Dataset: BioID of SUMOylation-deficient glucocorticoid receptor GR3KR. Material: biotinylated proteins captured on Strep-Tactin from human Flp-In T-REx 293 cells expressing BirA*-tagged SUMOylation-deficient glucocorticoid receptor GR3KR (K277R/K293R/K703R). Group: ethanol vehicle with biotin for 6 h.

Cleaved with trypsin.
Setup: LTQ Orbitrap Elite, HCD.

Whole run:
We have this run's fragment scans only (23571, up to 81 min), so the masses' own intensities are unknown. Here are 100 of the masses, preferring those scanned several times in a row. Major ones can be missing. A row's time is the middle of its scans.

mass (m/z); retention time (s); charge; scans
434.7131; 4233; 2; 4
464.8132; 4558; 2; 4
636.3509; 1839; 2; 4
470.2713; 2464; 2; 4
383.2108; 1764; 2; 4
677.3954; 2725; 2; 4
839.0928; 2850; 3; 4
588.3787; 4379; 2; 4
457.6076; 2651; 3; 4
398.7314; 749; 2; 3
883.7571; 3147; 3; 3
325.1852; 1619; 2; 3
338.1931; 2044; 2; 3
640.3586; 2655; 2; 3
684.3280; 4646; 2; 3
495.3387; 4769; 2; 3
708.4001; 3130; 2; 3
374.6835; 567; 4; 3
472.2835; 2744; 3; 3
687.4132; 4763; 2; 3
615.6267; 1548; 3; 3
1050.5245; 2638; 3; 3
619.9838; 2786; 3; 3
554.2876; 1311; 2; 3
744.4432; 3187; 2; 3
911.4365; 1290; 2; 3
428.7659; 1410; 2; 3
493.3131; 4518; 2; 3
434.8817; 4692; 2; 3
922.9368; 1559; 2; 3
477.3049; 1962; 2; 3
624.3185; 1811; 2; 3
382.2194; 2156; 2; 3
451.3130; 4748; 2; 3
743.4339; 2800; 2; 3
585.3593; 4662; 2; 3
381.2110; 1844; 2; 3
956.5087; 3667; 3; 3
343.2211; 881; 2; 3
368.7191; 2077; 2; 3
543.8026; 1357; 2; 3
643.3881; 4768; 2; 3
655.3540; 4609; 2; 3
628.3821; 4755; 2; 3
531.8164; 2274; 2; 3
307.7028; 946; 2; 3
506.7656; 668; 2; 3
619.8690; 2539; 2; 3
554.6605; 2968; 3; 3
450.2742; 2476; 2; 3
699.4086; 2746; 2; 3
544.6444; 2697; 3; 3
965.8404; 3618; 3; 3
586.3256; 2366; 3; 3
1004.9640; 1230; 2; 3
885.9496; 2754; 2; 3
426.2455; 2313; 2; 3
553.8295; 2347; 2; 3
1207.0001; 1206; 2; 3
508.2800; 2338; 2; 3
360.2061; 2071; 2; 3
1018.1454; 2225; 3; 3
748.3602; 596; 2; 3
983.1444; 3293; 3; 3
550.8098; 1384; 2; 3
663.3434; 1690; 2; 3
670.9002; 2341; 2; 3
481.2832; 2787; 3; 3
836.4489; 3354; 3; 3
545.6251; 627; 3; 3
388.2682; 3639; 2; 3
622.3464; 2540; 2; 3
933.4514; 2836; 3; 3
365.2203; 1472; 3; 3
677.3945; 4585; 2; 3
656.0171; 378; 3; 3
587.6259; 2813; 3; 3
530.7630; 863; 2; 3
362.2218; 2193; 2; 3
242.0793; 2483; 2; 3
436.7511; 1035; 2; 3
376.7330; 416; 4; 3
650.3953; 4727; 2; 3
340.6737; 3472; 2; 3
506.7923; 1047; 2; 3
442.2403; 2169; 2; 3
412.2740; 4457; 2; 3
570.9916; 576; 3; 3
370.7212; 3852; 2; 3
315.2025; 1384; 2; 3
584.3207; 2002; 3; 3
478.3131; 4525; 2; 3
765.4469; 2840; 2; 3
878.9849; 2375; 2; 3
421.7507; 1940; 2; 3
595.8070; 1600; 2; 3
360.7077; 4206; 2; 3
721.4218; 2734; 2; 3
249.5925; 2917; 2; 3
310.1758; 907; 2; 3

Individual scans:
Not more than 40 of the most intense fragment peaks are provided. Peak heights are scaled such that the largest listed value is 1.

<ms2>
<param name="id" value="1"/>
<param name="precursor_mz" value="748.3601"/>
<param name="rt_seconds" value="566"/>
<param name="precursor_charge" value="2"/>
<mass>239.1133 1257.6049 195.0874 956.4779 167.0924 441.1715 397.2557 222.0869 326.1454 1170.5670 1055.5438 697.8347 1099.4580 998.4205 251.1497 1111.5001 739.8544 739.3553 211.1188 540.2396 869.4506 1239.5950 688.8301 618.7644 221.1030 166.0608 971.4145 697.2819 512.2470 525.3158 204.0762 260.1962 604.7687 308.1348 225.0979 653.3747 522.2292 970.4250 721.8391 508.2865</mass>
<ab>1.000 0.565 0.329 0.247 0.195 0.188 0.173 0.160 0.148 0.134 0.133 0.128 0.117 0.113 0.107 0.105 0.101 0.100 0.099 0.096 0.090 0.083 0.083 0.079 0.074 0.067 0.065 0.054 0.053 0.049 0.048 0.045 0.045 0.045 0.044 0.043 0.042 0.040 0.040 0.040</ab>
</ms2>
Annotated peaks: y(2) +LK = 260.20, y(3) +H = 397.26, y(4) +Q = 525.32, y(5) +Q = 653.37, y(7) +SE = 869.45, y(8) +S = 956.48, y(9) +V = 1055.54, y(10) +D = 1170.57, y(11) +S = 1257.60, y(12)^2 +H = 697.83, b(2) +TH = 239.11, b(3) +S = 326.15, b(4) +D = 441.17, b(5) +V = 540.24, b(10) = 1099.46, b(11)^2 +H = 618.76, y(4)-17 = 508.29, y(11)-18 = 1239.60, y(12)-18^2 = 688.83, b(2)-18 = 221.10, b(3)-18 = 308.13, b(5)-18 = 522.23, a(2) = 211.12, a(5) = 512.25, precursor-18^2 = 739.36, HS internal = 225.10, HL internal = 251.15, precursor-18^2 isotope = 739.85
Interpretation: THSDVSSEQQHLK
Conf.: near certain, 99%
Lower-ranked matches: nothing close
Protein: Glucocorticoid receptor (NR3C1, P04150)

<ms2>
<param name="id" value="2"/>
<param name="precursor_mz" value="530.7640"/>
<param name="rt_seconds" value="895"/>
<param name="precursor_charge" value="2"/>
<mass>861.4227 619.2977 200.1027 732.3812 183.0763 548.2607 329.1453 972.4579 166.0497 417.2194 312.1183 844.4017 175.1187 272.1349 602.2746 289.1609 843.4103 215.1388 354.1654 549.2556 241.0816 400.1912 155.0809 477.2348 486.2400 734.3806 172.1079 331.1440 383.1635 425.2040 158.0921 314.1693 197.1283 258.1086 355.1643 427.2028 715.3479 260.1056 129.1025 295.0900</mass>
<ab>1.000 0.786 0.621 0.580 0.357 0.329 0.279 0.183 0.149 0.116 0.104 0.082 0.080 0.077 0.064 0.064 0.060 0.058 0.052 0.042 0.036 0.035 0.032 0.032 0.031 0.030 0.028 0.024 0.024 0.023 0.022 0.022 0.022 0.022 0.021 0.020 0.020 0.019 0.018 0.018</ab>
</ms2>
Annotated peaks: y(1) +R = 175.12, y(2) +N = 289.16, y(3) +Q = 417.22, y(4) +M = 548.26, y(5) +A = 619.30, y(6) +I = 732.38, y(7) +E = 861.42, b(2) +AQ = 200.10, b(3) +E = 329.15, y(1)-17 = 158.09, y(2)-17 = 272.13, y(3)-17 = 400.19, y(5)-17 = 602.27, y(6)-17 = 715.35, y(7)-18 = 843.41, y(7)-17 = 844.40, y(8)-17 = 972.46, y(8)-18^2 = 486.24, b(2)-17 = 183.08, b(3)-17 = 312.12, b(4)-17 = 425.20, a(2) = 172.11, QE internal = 258.11, MQ internal = 260.11, EIA internal = 314.17, AMQ internal = 331.14
Interpretation: AQEIAMQNR
Conf.: near certain, 99%
Lower-ranked matches: nothing close
Protein: Methylcrotonoyl-CoA carboxylase beta chain, mitochondrial (MCCC2, Q9HCC0)

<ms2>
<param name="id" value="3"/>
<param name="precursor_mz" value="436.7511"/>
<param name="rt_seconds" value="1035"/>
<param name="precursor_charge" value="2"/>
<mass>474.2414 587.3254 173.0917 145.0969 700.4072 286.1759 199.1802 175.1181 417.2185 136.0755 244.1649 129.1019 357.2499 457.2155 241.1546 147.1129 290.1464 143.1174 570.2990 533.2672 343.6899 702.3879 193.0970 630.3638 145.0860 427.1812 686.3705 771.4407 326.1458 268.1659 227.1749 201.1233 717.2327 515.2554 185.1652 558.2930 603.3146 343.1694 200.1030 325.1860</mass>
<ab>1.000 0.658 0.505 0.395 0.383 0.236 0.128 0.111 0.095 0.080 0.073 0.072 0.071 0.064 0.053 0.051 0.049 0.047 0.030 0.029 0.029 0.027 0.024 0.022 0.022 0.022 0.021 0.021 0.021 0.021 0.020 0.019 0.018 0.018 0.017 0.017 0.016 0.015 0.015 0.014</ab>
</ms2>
Annotated peaks: y(1) +R = 175.12, y(4) +GGQ = 417.22, y(5) +G = 474.24, y(6) +L = 587.33, y(7) +L = 700.41, y(8) +A = 771.44, b(2) +TA = 173.09, b(3) +L = 286.18, y(3)-17 = 343.17, y(5)-17 = 457.22, y(6)-17 = 570.30, b(3)-18 = 268.17, a(2) = 145.10, LL-28 internal = 199.18, LL internal = 227.17
Interpretation: TALLGGGQR
Conf.: near certain, 99%
Lower-ranked matches: nothing close
Protein: Propionyl-CoA carboxylase beta chain, mitochondrial (PCCB, P05166)

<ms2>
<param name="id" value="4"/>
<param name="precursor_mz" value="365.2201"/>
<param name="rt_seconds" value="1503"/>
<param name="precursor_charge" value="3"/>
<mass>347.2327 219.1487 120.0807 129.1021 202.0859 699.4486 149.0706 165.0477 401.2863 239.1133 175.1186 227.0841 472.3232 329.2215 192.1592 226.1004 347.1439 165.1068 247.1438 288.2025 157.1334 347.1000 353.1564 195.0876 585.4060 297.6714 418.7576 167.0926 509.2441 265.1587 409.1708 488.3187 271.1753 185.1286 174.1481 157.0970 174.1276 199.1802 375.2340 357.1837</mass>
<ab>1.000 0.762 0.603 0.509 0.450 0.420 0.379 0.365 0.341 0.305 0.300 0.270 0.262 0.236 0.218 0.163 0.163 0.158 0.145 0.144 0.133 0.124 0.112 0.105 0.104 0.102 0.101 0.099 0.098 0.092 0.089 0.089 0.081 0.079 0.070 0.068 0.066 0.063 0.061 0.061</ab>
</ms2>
Annotated peaks: y(1) +R = 175.12, y(2) +L = 288.20, y(3) +L = 401.29, y(4) +A = 472.32, y(5) +I = 585.41, y(6) +N = 699.45, y(7)^2 +H = 418.76, b(2) +GV = 157.10, b(5) +THN = 509.24, y(2)-17 = 271.18, a(2) = 129.10, THN internal = 353.16
Interpretation: GVTHNIALLR
Conf.: near certain, 99%
Lower-ranked matches: nothing close
Protein: Propionyl-CoA carboxylase alpha chain, mitochondrial (PCCA, P05165)

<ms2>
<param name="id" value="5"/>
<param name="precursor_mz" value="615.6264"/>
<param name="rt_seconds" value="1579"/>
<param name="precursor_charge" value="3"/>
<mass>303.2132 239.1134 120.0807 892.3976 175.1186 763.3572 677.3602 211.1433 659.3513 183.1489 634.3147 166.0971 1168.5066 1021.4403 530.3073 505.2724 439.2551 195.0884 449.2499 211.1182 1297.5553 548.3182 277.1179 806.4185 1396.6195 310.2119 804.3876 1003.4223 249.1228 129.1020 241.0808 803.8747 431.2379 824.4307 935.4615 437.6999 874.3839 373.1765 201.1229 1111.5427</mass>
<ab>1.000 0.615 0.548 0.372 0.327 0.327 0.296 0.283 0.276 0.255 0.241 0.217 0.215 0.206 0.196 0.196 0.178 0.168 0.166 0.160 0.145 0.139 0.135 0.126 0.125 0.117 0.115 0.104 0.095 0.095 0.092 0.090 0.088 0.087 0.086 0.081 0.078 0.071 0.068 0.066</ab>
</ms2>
Annotated peaks: y(1) +R = 175.12, y(2) +K = 303.21, y(4) +SD = 505.27, y(5) +E = 634.31, y(6) +E = 763.36, y(7) +E = 892.40, y(8) +E = 1021.44, y(9) +F = 1168.51, y(10) +E = 1297.56, y(11) +V = 1396.62, y(13)^2 +PL = 803.87, b(2) +HT = 239.11, b(4) +PL = 449.25, b(5) +V = 548.32, b(6) +E = 677.36, b(7) +F = 824.43, y(6)-18^2 = 373.18, y(7)-18 = 874.38, y(7)-18^2 = 437.70, y(8)-18 = 1003.42, b(4)-18 = 431.24, b(5)-18 = 530.31, b(6)-18 = 659.35, b(7)-18 = 806.42, b(8)-18 = 935.46, a(2) = 211.12, PL-28 internal = 183.15, PL internal = 211.14, EF-28 internal = 249.12, EF internal = 277.12, PLV internal = 310.21, PLVE internal = 439.26, immonium F = 120.08
Interpretation: HTPLVEFEEEESDKR
Conf.: near certain, 99%
Lower-ranked matches: nothing close
Protein: Methylcrotonoyl-CoA carboxylase subunit alpha, mitochondrial (MCCC1, Q96RQ3)

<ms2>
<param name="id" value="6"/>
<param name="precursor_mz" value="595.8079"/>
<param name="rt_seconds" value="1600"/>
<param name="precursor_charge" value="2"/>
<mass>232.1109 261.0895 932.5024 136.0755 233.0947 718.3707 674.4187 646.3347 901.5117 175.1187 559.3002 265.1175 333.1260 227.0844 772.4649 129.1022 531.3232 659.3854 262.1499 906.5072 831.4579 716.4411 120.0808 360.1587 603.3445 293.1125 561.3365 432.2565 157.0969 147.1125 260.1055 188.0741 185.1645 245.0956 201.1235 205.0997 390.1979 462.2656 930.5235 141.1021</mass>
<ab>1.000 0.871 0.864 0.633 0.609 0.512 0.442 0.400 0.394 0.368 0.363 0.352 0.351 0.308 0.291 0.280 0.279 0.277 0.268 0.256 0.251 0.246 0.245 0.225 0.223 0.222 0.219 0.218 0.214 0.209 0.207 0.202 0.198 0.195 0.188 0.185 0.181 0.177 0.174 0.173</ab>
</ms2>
Annotated peaks: y(1) +K = 147.11, y(3) +NE = 390.20, y(6) +SLQ = 718.37, y(7) +I = 831.46, y(8) +V = 930.52, b(2) +ME = 261.09, b(3) +V = 360.16, y(1)-18 = 129.10, a(2) = 233.09
Interpretation: MEVISLQNEK
Conf.: near certain, 99%
Lower-ranked matches: nothing close
Protein: DNA repair protein RAD50 (RAD50, Q92878)

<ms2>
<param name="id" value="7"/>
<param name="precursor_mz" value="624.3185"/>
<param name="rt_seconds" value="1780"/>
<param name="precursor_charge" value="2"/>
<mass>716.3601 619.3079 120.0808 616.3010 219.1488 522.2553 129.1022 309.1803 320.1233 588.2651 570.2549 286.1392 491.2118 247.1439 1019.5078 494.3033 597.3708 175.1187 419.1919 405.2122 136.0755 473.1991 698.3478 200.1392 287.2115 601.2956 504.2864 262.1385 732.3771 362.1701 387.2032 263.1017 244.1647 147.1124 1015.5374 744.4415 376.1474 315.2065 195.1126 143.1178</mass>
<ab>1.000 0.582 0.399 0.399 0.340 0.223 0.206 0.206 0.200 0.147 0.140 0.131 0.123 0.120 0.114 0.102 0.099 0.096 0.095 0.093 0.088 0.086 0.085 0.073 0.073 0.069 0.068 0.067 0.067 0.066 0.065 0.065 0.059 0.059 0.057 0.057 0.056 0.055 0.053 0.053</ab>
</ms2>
Annotated peaks: y(1) +K = 147.11, y(2) +D = 262.14, y(4) +PY = 522.26, y(5) +P = 619.31, y(6) +P = 716.36, b(2) +VF = 247.14, b(3) +D = 362.17, b(4) +G = 419.19, y(1)-18 = 129.10, y(5)-18 = 601.30, y(6)-18 = 698.35, a(2) = 219.15, PP internal = 195.11, FD internal = 263.10, DGI internal = 286.14, FDG internal = 320.12, PYD internal = 376.15, PPYD internal = 473.20, PPPYD internal = 570.25, immonium F = 120.08, immonium Y = 136.08
Interpretation: VFDGIPPPYDK
Conf.: near certain, 99%
Lower-ranked matches: nothing close
Protein: Large ribosomal subunit protein uL13 (RPL13A, P40429) (or a close relative)

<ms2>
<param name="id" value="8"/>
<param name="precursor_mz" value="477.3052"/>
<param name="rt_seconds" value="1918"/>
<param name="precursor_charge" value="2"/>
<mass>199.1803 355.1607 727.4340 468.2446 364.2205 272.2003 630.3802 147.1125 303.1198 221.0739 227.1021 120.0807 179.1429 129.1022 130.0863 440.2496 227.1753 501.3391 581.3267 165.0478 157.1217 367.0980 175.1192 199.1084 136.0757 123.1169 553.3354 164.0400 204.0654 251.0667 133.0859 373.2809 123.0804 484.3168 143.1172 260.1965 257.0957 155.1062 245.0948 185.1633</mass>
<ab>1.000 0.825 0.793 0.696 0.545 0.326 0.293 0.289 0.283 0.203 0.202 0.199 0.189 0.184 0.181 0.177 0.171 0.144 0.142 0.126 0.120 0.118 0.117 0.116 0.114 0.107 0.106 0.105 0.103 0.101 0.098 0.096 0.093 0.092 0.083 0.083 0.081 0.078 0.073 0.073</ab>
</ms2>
Annotated peaks: y(1) +K = 147.11, y(2) +I = 260.20, y(3) +L = 373.28, y(4) +Q = 501.34, y(5) +E = 630.38, y(6) +P = 727.43, y(6)^2 = 364.22, b(2) +LL = 227.18, b(5) +PEQ = 581.33, y(1)-18 = 129.10, y(1)-17 = 130.09, y(4)-17 = 484.32, a(2) = 199.18, a(5) = 553.34, PE-28 internal = 199.11, PE internal = 227.10, PEQ internal = 355.16, LPEQ internal = 468.24
Interpretation: LLPEQLIK
Conf.: near certain, 98%
Lower-ranked matches: nothing close
Protein: Nuclear pore complex protein Nup205 (NUP205, Q92621) (or a close relative)

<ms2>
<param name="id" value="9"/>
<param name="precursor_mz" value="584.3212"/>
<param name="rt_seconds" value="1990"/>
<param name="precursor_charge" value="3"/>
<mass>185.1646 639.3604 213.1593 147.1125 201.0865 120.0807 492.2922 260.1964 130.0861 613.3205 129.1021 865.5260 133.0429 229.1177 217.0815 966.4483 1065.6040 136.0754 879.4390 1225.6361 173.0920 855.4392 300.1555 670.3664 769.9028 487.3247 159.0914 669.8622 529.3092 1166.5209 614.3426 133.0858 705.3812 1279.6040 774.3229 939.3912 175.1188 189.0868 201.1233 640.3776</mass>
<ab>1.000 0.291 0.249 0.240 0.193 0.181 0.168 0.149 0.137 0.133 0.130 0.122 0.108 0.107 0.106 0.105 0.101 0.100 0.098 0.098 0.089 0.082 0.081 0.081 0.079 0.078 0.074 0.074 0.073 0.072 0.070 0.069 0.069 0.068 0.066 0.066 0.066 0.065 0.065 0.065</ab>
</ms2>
Annotated peaks: y(1) +K = 147.11, y(2) +I = 260.20, y(4) +NL = 487.32, y(7) +HQI = 865.53, y(9) +AE = 1065.60, y(10) +C[+57.0215] = 1225.64, y(10)^2 = 613.32, y(11)^2 +L = 669.86, y(12)^2 +A = 705.38, y(13)^2 +E = 769.90, b(2) +LV = 213.16, y(1)-18 = 129.10, y(1)-17 = 130.09, a(2) = 185.16, EA-28 internal = 173.09, EA internal = 201.09, VE-28 internal = 201.12, VE internal = 229.12, VEA internal = 300.16, immonium C(cam) = 133.04, y(11)^2 isotope = 670.37
Interpretation: LVEALC[+57.0215]AEHQINLIK
Conf.: near certain, 99%
Lower-ranked matches: nothing close
Protein: Small ribosomal subunit protein eS12 (RPS12, P25398)

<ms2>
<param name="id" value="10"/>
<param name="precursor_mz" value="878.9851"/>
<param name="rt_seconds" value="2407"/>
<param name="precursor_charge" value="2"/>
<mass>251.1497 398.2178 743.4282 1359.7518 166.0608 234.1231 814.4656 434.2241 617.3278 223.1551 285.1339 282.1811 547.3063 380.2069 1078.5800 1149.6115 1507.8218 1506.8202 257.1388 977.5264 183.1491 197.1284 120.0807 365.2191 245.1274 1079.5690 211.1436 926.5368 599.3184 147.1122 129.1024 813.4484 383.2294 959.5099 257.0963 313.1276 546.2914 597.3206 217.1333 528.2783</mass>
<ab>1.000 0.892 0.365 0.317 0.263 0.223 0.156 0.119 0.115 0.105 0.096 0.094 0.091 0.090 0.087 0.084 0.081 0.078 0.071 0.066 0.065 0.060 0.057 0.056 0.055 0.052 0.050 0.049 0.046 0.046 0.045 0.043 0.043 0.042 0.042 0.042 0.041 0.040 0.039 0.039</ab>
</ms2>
Annotated peaks: y(1) +K = 147.11, y(4) +SAE = 434.22, y(5) +I = 547.31, y(7) +PV = 743.43, y(8) +A = 814.47, y(9) +Y = 977.53, y(10) +T = 1078.58, y(11) +A = 1149.61, y(13) +PL = 1359.75, y(14) +F = 1506.82, b(2) +IH = 251.15, b(3) +F = 398.22, y(1)-18 = 129.10, y(9)-18 = 959.51, b(3)-18 = 380.21, a(2) = 223.16, PL-28 internal = 183.15, PV internal = 197.13, PL internal = 211.14, FP-28 internal = 217.13, FP internal = 245.13, HF-28 internal = 257.14, PLA internal = 282.18, HF internal = 285.13, PLAT internal = 383.23, PLATY internal = 546.29, PVISAE internal = 597.32, PLATYA internal = 617.33, immonium F = 120.08, y(14) isotope = 1507.82
Interpretation: IHFPLATYAPVISAEK
Conf.: near certain, 99%
Lower-ranked matches: nothing close
Protein: Tubulin alpha-1A chain (TUBA1A, Q71U36) (or a close relative)

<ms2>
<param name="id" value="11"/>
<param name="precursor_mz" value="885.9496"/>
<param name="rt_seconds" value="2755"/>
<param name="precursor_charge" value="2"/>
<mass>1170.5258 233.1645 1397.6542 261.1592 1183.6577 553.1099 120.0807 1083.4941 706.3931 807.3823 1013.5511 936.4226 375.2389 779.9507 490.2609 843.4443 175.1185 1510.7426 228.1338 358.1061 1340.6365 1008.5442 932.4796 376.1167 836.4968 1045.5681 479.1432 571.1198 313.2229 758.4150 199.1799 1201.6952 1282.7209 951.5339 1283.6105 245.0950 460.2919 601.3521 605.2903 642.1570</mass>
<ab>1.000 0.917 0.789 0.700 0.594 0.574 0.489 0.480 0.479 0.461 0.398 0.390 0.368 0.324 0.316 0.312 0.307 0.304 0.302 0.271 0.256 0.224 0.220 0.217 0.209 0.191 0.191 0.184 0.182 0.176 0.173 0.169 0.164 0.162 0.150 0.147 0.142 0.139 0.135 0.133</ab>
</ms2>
Annotated peaks: y(1) +R = 175.12, y(3) +SL = 375.24, y(4) +D = 490.26, y(5) +D = 605.29, y(7) +TT = 807.38, y(8) +E = 936.42, y(9) +F = 1083.49, y(10) +S = 1170.53, y(11) +L = 1283.61, y(12) +G = 1340.64, y(13) +G = 1397.65, y(14) +I = 1510.74, b(2) +LF = 261.16, a(2) = 233.16, IGG internal = 228.13, immonium F = 120.08
Interpretation: LFIGGLSFETTDDSLR
Conf.: near certain, 99%
Lower-ranked matches: nothing close
Protein: Heterogeneous nuclear ribonucleoprotein A3 (HNRNPA3, P51991)

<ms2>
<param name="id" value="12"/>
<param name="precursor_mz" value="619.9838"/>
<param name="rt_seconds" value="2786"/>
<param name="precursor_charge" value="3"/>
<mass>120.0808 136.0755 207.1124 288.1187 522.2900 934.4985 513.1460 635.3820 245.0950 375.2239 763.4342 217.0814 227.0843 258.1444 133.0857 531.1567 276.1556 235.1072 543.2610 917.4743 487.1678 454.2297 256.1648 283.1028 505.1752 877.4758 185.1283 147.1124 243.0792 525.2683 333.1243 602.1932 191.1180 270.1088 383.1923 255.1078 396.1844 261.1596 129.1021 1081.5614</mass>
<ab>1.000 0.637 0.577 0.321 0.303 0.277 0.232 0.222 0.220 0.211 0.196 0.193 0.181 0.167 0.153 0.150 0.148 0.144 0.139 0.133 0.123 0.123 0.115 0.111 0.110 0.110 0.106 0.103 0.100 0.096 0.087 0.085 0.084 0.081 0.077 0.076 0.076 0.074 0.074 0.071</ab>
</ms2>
Annotated peaks: y(1) +K = 147.11, y(2) +E = 276.16, y(3) +V = 375.22, y(4) +F = 522.29, y(5) +L = 635.38, y(7) +GA = 763.43, y(8) +N = 877.48, y(9) +G = 934.50, y(10) +F = 1081.56, b(2) +AY = 235.11, y(1)-18 = 129.10, y(2)-18 = 258.14, y(9)-17 = 917.47, a(2) = 207.11, AL internal = 185.13, SE internal = 217.08, ALA internal = 256.16, LF internal = 261.16, SEA-18 internal = 270.11, SEA internal = 288.12, immonium F = 120.08, immonium Y = 136.08
Interpretation: AYSEALAAFGNGALFVEK
Conf.: near certain, 99%
Lower-ranked matches: nothing close
Protein: Pyruvate carboxylase, mitochondrial (PC, P11498)

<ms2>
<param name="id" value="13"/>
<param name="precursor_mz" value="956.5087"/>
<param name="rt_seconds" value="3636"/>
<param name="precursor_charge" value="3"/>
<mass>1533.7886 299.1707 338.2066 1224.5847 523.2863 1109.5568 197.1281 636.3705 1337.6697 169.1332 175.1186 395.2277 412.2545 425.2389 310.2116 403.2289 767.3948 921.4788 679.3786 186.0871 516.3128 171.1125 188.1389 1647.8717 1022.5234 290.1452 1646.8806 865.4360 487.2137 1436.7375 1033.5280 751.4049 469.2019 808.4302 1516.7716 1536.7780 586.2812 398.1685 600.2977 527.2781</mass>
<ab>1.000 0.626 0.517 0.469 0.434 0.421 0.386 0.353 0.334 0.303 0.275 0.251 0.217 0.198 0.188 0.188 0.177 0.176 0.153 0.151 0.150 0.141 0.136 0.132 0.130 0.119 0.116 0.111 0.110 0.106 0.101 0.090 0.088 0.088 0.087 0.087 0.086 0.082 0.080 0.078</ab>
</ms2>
Annotated peaks: y(1) +R = 175.12, y(2) +D = 290.15, y(3) +L = 403.23, y(4) +L = 516.31, y(5) +Y = 679.38, y(7) +NQ = 921.48, y(8) +T = 1022.52, y(9) +S = 1109.56, y(10) +D = 1224.58, y(11) +I = 1337.67, y(12) +V = 1436.74, y(13) +P = 1533.79, y(13)^2 = 767.39, y(14) +L = 1646.88, b(3) +[-17.0265]-QIL = 338.21, b(4) +G = 395.23, b(5) +Q = 523.29, b(6) +L = 636.37, b(9) +DGG = 865.44, y(13)-17 = 1516.77, b(11)-18 = 1033.53, a(2) = 197.13, a(3) = 310.21, LG internal = 171.11, GQ internal = 186.09, LGQ internal = 299.17, ILGQ internal = 412.25, PVID internal = 425.24, y(14) isotope = 1647.87
Interpretation: [-17.0265]-QILGQLDGGSVAVLPVIDSTNQYLLDR
Conf.: near certain, 99%
Lower-ranked matches: nothing close
Protein: Bifunctional ligase/repressor BirA (birA, P06709, Escherichia coli), a common contaminant

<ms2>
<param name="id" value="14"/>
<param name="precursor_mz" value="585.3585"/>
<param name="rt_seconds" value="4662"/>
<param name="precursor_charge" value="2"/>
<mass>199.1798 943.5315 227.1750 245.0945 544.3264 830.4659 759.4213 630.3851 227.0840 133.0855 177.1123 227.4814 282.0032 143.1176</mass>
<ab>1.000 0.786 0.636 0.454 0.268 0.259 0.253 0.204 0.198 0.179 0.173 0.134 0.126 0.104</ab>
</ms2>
Annotated peaks: y(5) = 630.39, y(6) +E = 759.42, y(7) +A = 830.47, y(8) +L = 943.53, b(2) +IL = 227.18, a(2) = 199.18
Interpretation: ILLAELEQLK
Conf.: very likely, 90%
Lower-ranked matches: nothing close
Protein: Vimentin (VIM, P08670)

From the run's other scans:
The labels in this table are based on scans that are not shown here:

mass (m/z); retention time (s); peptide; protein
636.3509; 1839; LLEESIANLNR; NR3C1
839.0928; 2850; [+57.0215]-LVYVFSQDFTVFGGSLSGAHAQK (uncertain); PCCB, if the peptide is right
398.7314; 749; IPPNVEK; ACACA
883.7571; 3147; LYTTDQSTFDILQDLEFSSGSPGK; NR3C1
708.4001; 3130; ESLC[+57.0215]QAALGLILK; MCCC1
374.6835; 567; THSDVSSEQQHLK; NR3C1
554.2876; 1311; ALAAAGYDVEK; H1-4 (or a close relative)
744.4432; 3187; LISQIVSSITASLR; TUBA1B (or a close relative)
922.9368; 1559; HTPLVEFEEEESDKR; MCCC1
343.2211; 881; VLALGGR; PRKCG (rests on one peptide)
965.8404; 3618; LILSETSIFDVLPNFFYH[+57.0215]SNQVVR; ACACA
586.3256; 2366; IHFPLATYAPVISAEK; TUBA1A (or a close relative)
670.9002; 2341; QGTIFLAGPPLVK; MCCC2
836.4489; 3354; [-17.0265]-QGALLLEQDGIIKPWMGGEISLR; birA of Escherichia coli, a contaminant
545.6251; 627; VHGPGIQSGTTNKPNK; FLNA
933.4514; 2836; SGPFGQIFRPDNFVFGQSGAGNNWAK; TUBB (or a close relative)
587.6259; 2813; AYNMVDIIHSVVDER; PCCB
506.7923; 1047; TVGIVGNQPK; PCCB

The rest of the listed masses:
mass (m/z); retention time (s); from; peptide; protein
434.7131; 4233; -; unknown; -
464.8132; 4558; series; likely a PEG-type polymer or detergent, in a series with steps of C2H4O; -
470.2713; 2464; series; likely a PEG-type polymer or detergent, in a series with steps of C2H4O; -
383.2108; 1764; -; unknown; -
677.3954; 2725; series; likely a PEG-type polymer or detergent, in a series with steps of C2H4O; -
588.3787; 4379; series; likely a PEG-type polymer or detergent, in a series with steps of C2H4O; -
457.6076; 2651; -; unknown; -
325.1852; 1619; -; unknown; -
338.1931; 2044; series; likely a PEG-type polymer or detergent, in a series with steps of C2H4O; -
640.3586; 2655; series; likely a PEG-type polymer or detergent, in a series with steps of C2H4O; -
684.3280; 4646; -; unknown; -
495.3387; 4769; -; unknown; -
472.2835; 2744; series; likely a PEG-type polymer or detergent, in a series with steps of C2H4O; -
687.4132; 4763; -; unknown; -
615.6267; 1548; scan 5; HTPLVEFEEEESDKR; MCCC1
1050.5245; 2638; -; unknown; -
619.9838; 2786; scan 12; AYSEALAAFGNGALFVEK; PC
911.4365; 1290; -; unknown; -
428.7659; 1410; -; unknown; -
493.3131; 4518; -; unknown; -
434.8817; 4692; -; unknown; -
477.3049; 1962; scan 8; LLPEQLIK; NUP205 (or a close relative)
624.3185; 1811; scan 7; VFDGIPPPYDK; RPL13A (or a close relative)
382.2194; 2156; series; likely a PEG-type polymer or detergent, in a series with steps of C2H4O; -
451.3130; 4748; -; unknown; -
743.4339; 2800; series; likely a PEG-type polymer or detergent, in a series with steps of C2H4O; -
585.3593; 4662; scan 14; ILLAELEQLK; VIM
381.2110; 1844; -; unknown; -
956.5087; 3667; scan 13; [-17.0265]-QILGQLDGGSVAVLPVIDSTNQYLLDR; birA of Escherichia coli, a contaminant
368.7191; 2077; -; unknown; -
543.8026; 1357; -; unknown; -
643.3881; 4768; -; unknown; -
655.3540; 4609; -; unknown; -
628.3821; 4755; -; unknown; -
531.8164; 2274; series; likely a PEG-type polymer or detergent, in a series with steps of C2H4O; -
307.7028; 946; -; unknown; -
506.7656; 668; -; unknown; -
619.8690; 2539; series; likely a PEG-type polymer or detergent, in a series with steps of C2H4O; -
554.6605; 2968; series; likely a PEG-type polymer or detergent, in a series with steps of C2H4O; -
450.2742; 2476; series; likely a PEG-type polymer or detergent, in a series with steps of C2H4O; -
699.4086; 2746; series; likely a PEG-type polymer or detergent, in a series with steps of C2H4O; -
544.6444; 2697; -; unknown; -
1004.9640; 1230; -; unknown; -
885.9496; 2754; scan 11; LFIGGLSFETTDDSLR; HNRNPA3
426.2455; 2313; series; likely a PEG-type polymer or detergent, in a series with steps of C2H4O; -
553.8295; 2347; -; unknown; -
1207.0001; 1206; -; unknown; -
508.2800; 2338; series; likely a PEG-type polymer or detergent, in a series with steps of C2H4O; -
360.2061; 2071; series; likely a PEG-type polymer or detergent, in a series with steps of C2H4O; -
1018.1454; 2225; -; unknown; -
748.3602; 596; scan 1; THSDVSSEQQHLK; NR3C1
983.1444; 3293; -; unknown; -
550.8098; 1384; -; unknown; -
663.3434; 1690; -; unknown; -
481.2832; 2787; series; likely a PEG-type polymer or detergent, in a series with steps of C2H4O; -
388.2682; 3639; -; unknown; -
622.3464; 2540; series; likely a PEG-type polymer or detergent, in a series with steps of C2H4O; -
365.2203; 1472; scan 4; GVTHNIALLR; PCCA
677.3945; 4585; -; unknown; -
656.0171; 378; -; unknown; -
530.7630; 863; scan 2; AQEIAMQNR; MCCC2
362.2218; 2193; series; likely a PEG-type polymer or detergent, in a series with steps of C2H4O; -
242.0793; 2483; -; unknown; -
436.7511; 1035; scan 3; TALLGGGQR; PCCB
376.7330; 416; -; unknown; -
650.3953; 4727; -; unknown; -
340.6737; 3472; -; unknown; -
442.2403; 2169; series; likely a PEG-type polymer or detergent, in a series with steps of C2H4O; -
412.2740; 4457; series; likely a PEG-type polymer or detergent, in a series with steps of C2H4O; -
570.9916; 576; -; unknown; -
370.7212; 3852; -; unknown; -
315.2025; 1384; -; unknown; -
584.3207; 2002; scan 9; LVEALC[+57.0215]AEHQINLIK; RPS12
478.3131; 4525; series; likely a PEG-type polymer or detergent, in a series with steps of C2H4O; -
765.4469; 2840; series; likely a PEG-type polymer or detergent, in a series with steps of C2H4O; -
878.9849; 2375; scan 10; IHFPLATYAPVISAEK; TUBA1A (or a close relative)
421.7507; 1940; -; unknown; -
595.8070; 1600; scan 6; MEVISLQNEK; RAD50
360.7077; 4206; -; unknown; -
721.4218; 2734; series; likely a PEG-type polymer or detergent, in a series with steps of C2H4O; -
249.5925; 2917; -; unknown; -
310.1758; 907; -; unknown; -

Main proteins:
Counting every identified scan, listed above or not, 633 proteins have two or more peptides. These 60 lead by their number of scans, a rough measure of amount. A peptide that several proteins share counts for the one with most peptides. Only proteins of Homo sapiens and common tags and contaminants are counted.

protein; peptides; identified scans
Pyruvate carboxylase, mitochondrial (PC, P11498); 84; 289
Methylcrotonoyl-CoA carboxylase beta chain, mitochondrial (MCCC2, Q9HCC0); 66; 273
Propionyl-CoA carboxylase alpha chain, mitochondrial (PCCA, P05165); 61; 255
Methylcrotonoyl-CoA carboxylase subunit alpha, mitochondrial (MCCC1, Q96RQ3); 52; 235
Propionyl-CoA carboxylase beta chain, mitochondrial (PCCB, P05166); 43; 215
Acetyl-CoA carboxylase 1 (ACACA, Q13085); 118; 214
Filamin-A (FLNA, P21333); 96; 155
Glucocorticoid receptor (NR3C1, P04150); 46; 151
Bifunctional ligase/repressor BirA (birA, P06709, Escherichia coli), a common contaminant; 27; 151
Fatty acid synthase (FASN, P49327); 72; 95
Heat shock 70 kDa protein 1A (HSPA1A, P0DMV8); 38; 74
Tubulin beta chain (TUBB, P07437); 26; 63
DNA-dependent protein kinase catalytic subunit (PRKDC, P78527); 54; 60
Vimentin (VIM, P08670); 33; 53
Nucleolar RNA helicase 2 (DDX21, Q9NR30); 32; 45
Elongation factor 1-alpha 1 (EEF1A1, P68104) (or a close relative); 24; 44
Actin, cytoplasmic 2 (ACTG1, P63261); 22; 42
Heat shock cognate 71 kDa protein (HSPA8, P11142); 26; 40
T-complex protein 1 subunit theta (CCT8, P50990); 29; 38
T-complex protein 1 subunit beta (CCT2, P78371); 26; 38
Ataxin-2-like protein (ATXN2L, Q8WWM7); 24; 38
Heterogeneous nuclear ribonucleoprotein U (HNRNPU, Q00839); 24; 36
Tubulin alpha-1A chain (TUBA1A, Q71U36) (or a close relative); 20; 36
Neuroblast differentiation-associated protein AHNAK (AHNAK, Q09666); 33; 35
Myosin-9 (MYH9, P35579); 32; 35
T-complex protein 1 subunit eta (CCT7, Q99832); 24; 35
Myocardin-related transcription factor B (MRTFB, Q9ULH7); 20; 35
Keratin, type II cytoskeletal 1 (KRT1, P04264), a common contaminant; 26; 34
T-complex protein 1 subunit alpha (TCP1, P17987); 26; 34
Histone H4 (H4C1, P62805); 17; 34
T-complex protein 1 subunit gamma (CCT3, P49368); 26; 33
Myb-binding protein 1A (MYBBP1A, Q9BQG0); 25; 33
Heterogeneous nuclear ribonucleoprotein M (HNRNPM, P52272); 23; 33
Stress-70 protein, mitochondrial (HSPA9, P38646); 22; 33
T-complex protein 1 subunit epsilon (CCT5, P48643); 22; 33
Poly [ADP-ribose] polymerase 1 (PARP1, P09874); 28; 32
Heat shock protein HSP 90-beta (HSP90AB1, P08238); 26; 32
ATP-dependent RNA helicase A (DHX9, Q08211); 23; 32
Insulin receptor substrate 4 (IRS4, O14654); 23; 30
T-complex protein 1 subunit zeta (CCT6A, P40227); 19; 30
T-complex protein 1 subunit delta (CCT4, P50991); 21; 29
Large ribosomal subunit protein uL4 (RPL4, P36578); 19; 28
DNA topoisomerase 2-alpha (TOP2A, P11388); 26; 27
U5 small nuclear ribonucleoprotein 200 kDa helicase (SNRNP200, O75643); 26; 27
Nucleolin (NCL, P19338); 20; 26
Matrin-3 (MATR3, P43243); 20; 26
Endoplasmic reticulum chaperone BiP (HSPA5, P11021); 19; 25
Pre-mRNA-processing-splicing factor 8 (PRPF8, Q6P2Q9); 24; 24
Nucleoprotein TPR (TPR, P12270); 22; 24
Large ribosomal subunit protein uL30 (RPL7, P18124); 16; 23
Histone H2B type 1-D (H2BC5, P58876) (or a close relative); 9; 23
Sarcoplasmic/endoplasmic reticulum calcium ATPase 2 (ATP2A2, P16615); 19; 22
Large ribosomal subunit protein uL3 (RPL3, P39023); 15; 22
Elongation factor Tu, mitochondrial (TUFM, P49411); 15; 22
Interleukin enhancer-binding factor 3 (ILF3, Q12906); 19; 21
Keratin, type I cytoskeletal 10 (KRT10, P13645), a common contaminant; 13; 21
Large ribosomal subunit protein eL15 (RPL15, P61313); 12; 21
Heterogeneous nuclear ribonucleoproteins A2/B1 (HNRNPA2B1, P22626); 10; 21
Nucleolar protein 56 (NOP56, O00567); 17; 20
Ribosome biogenesis protein BRX1 homolog (BRIX1, Q8TDN6); 17; 20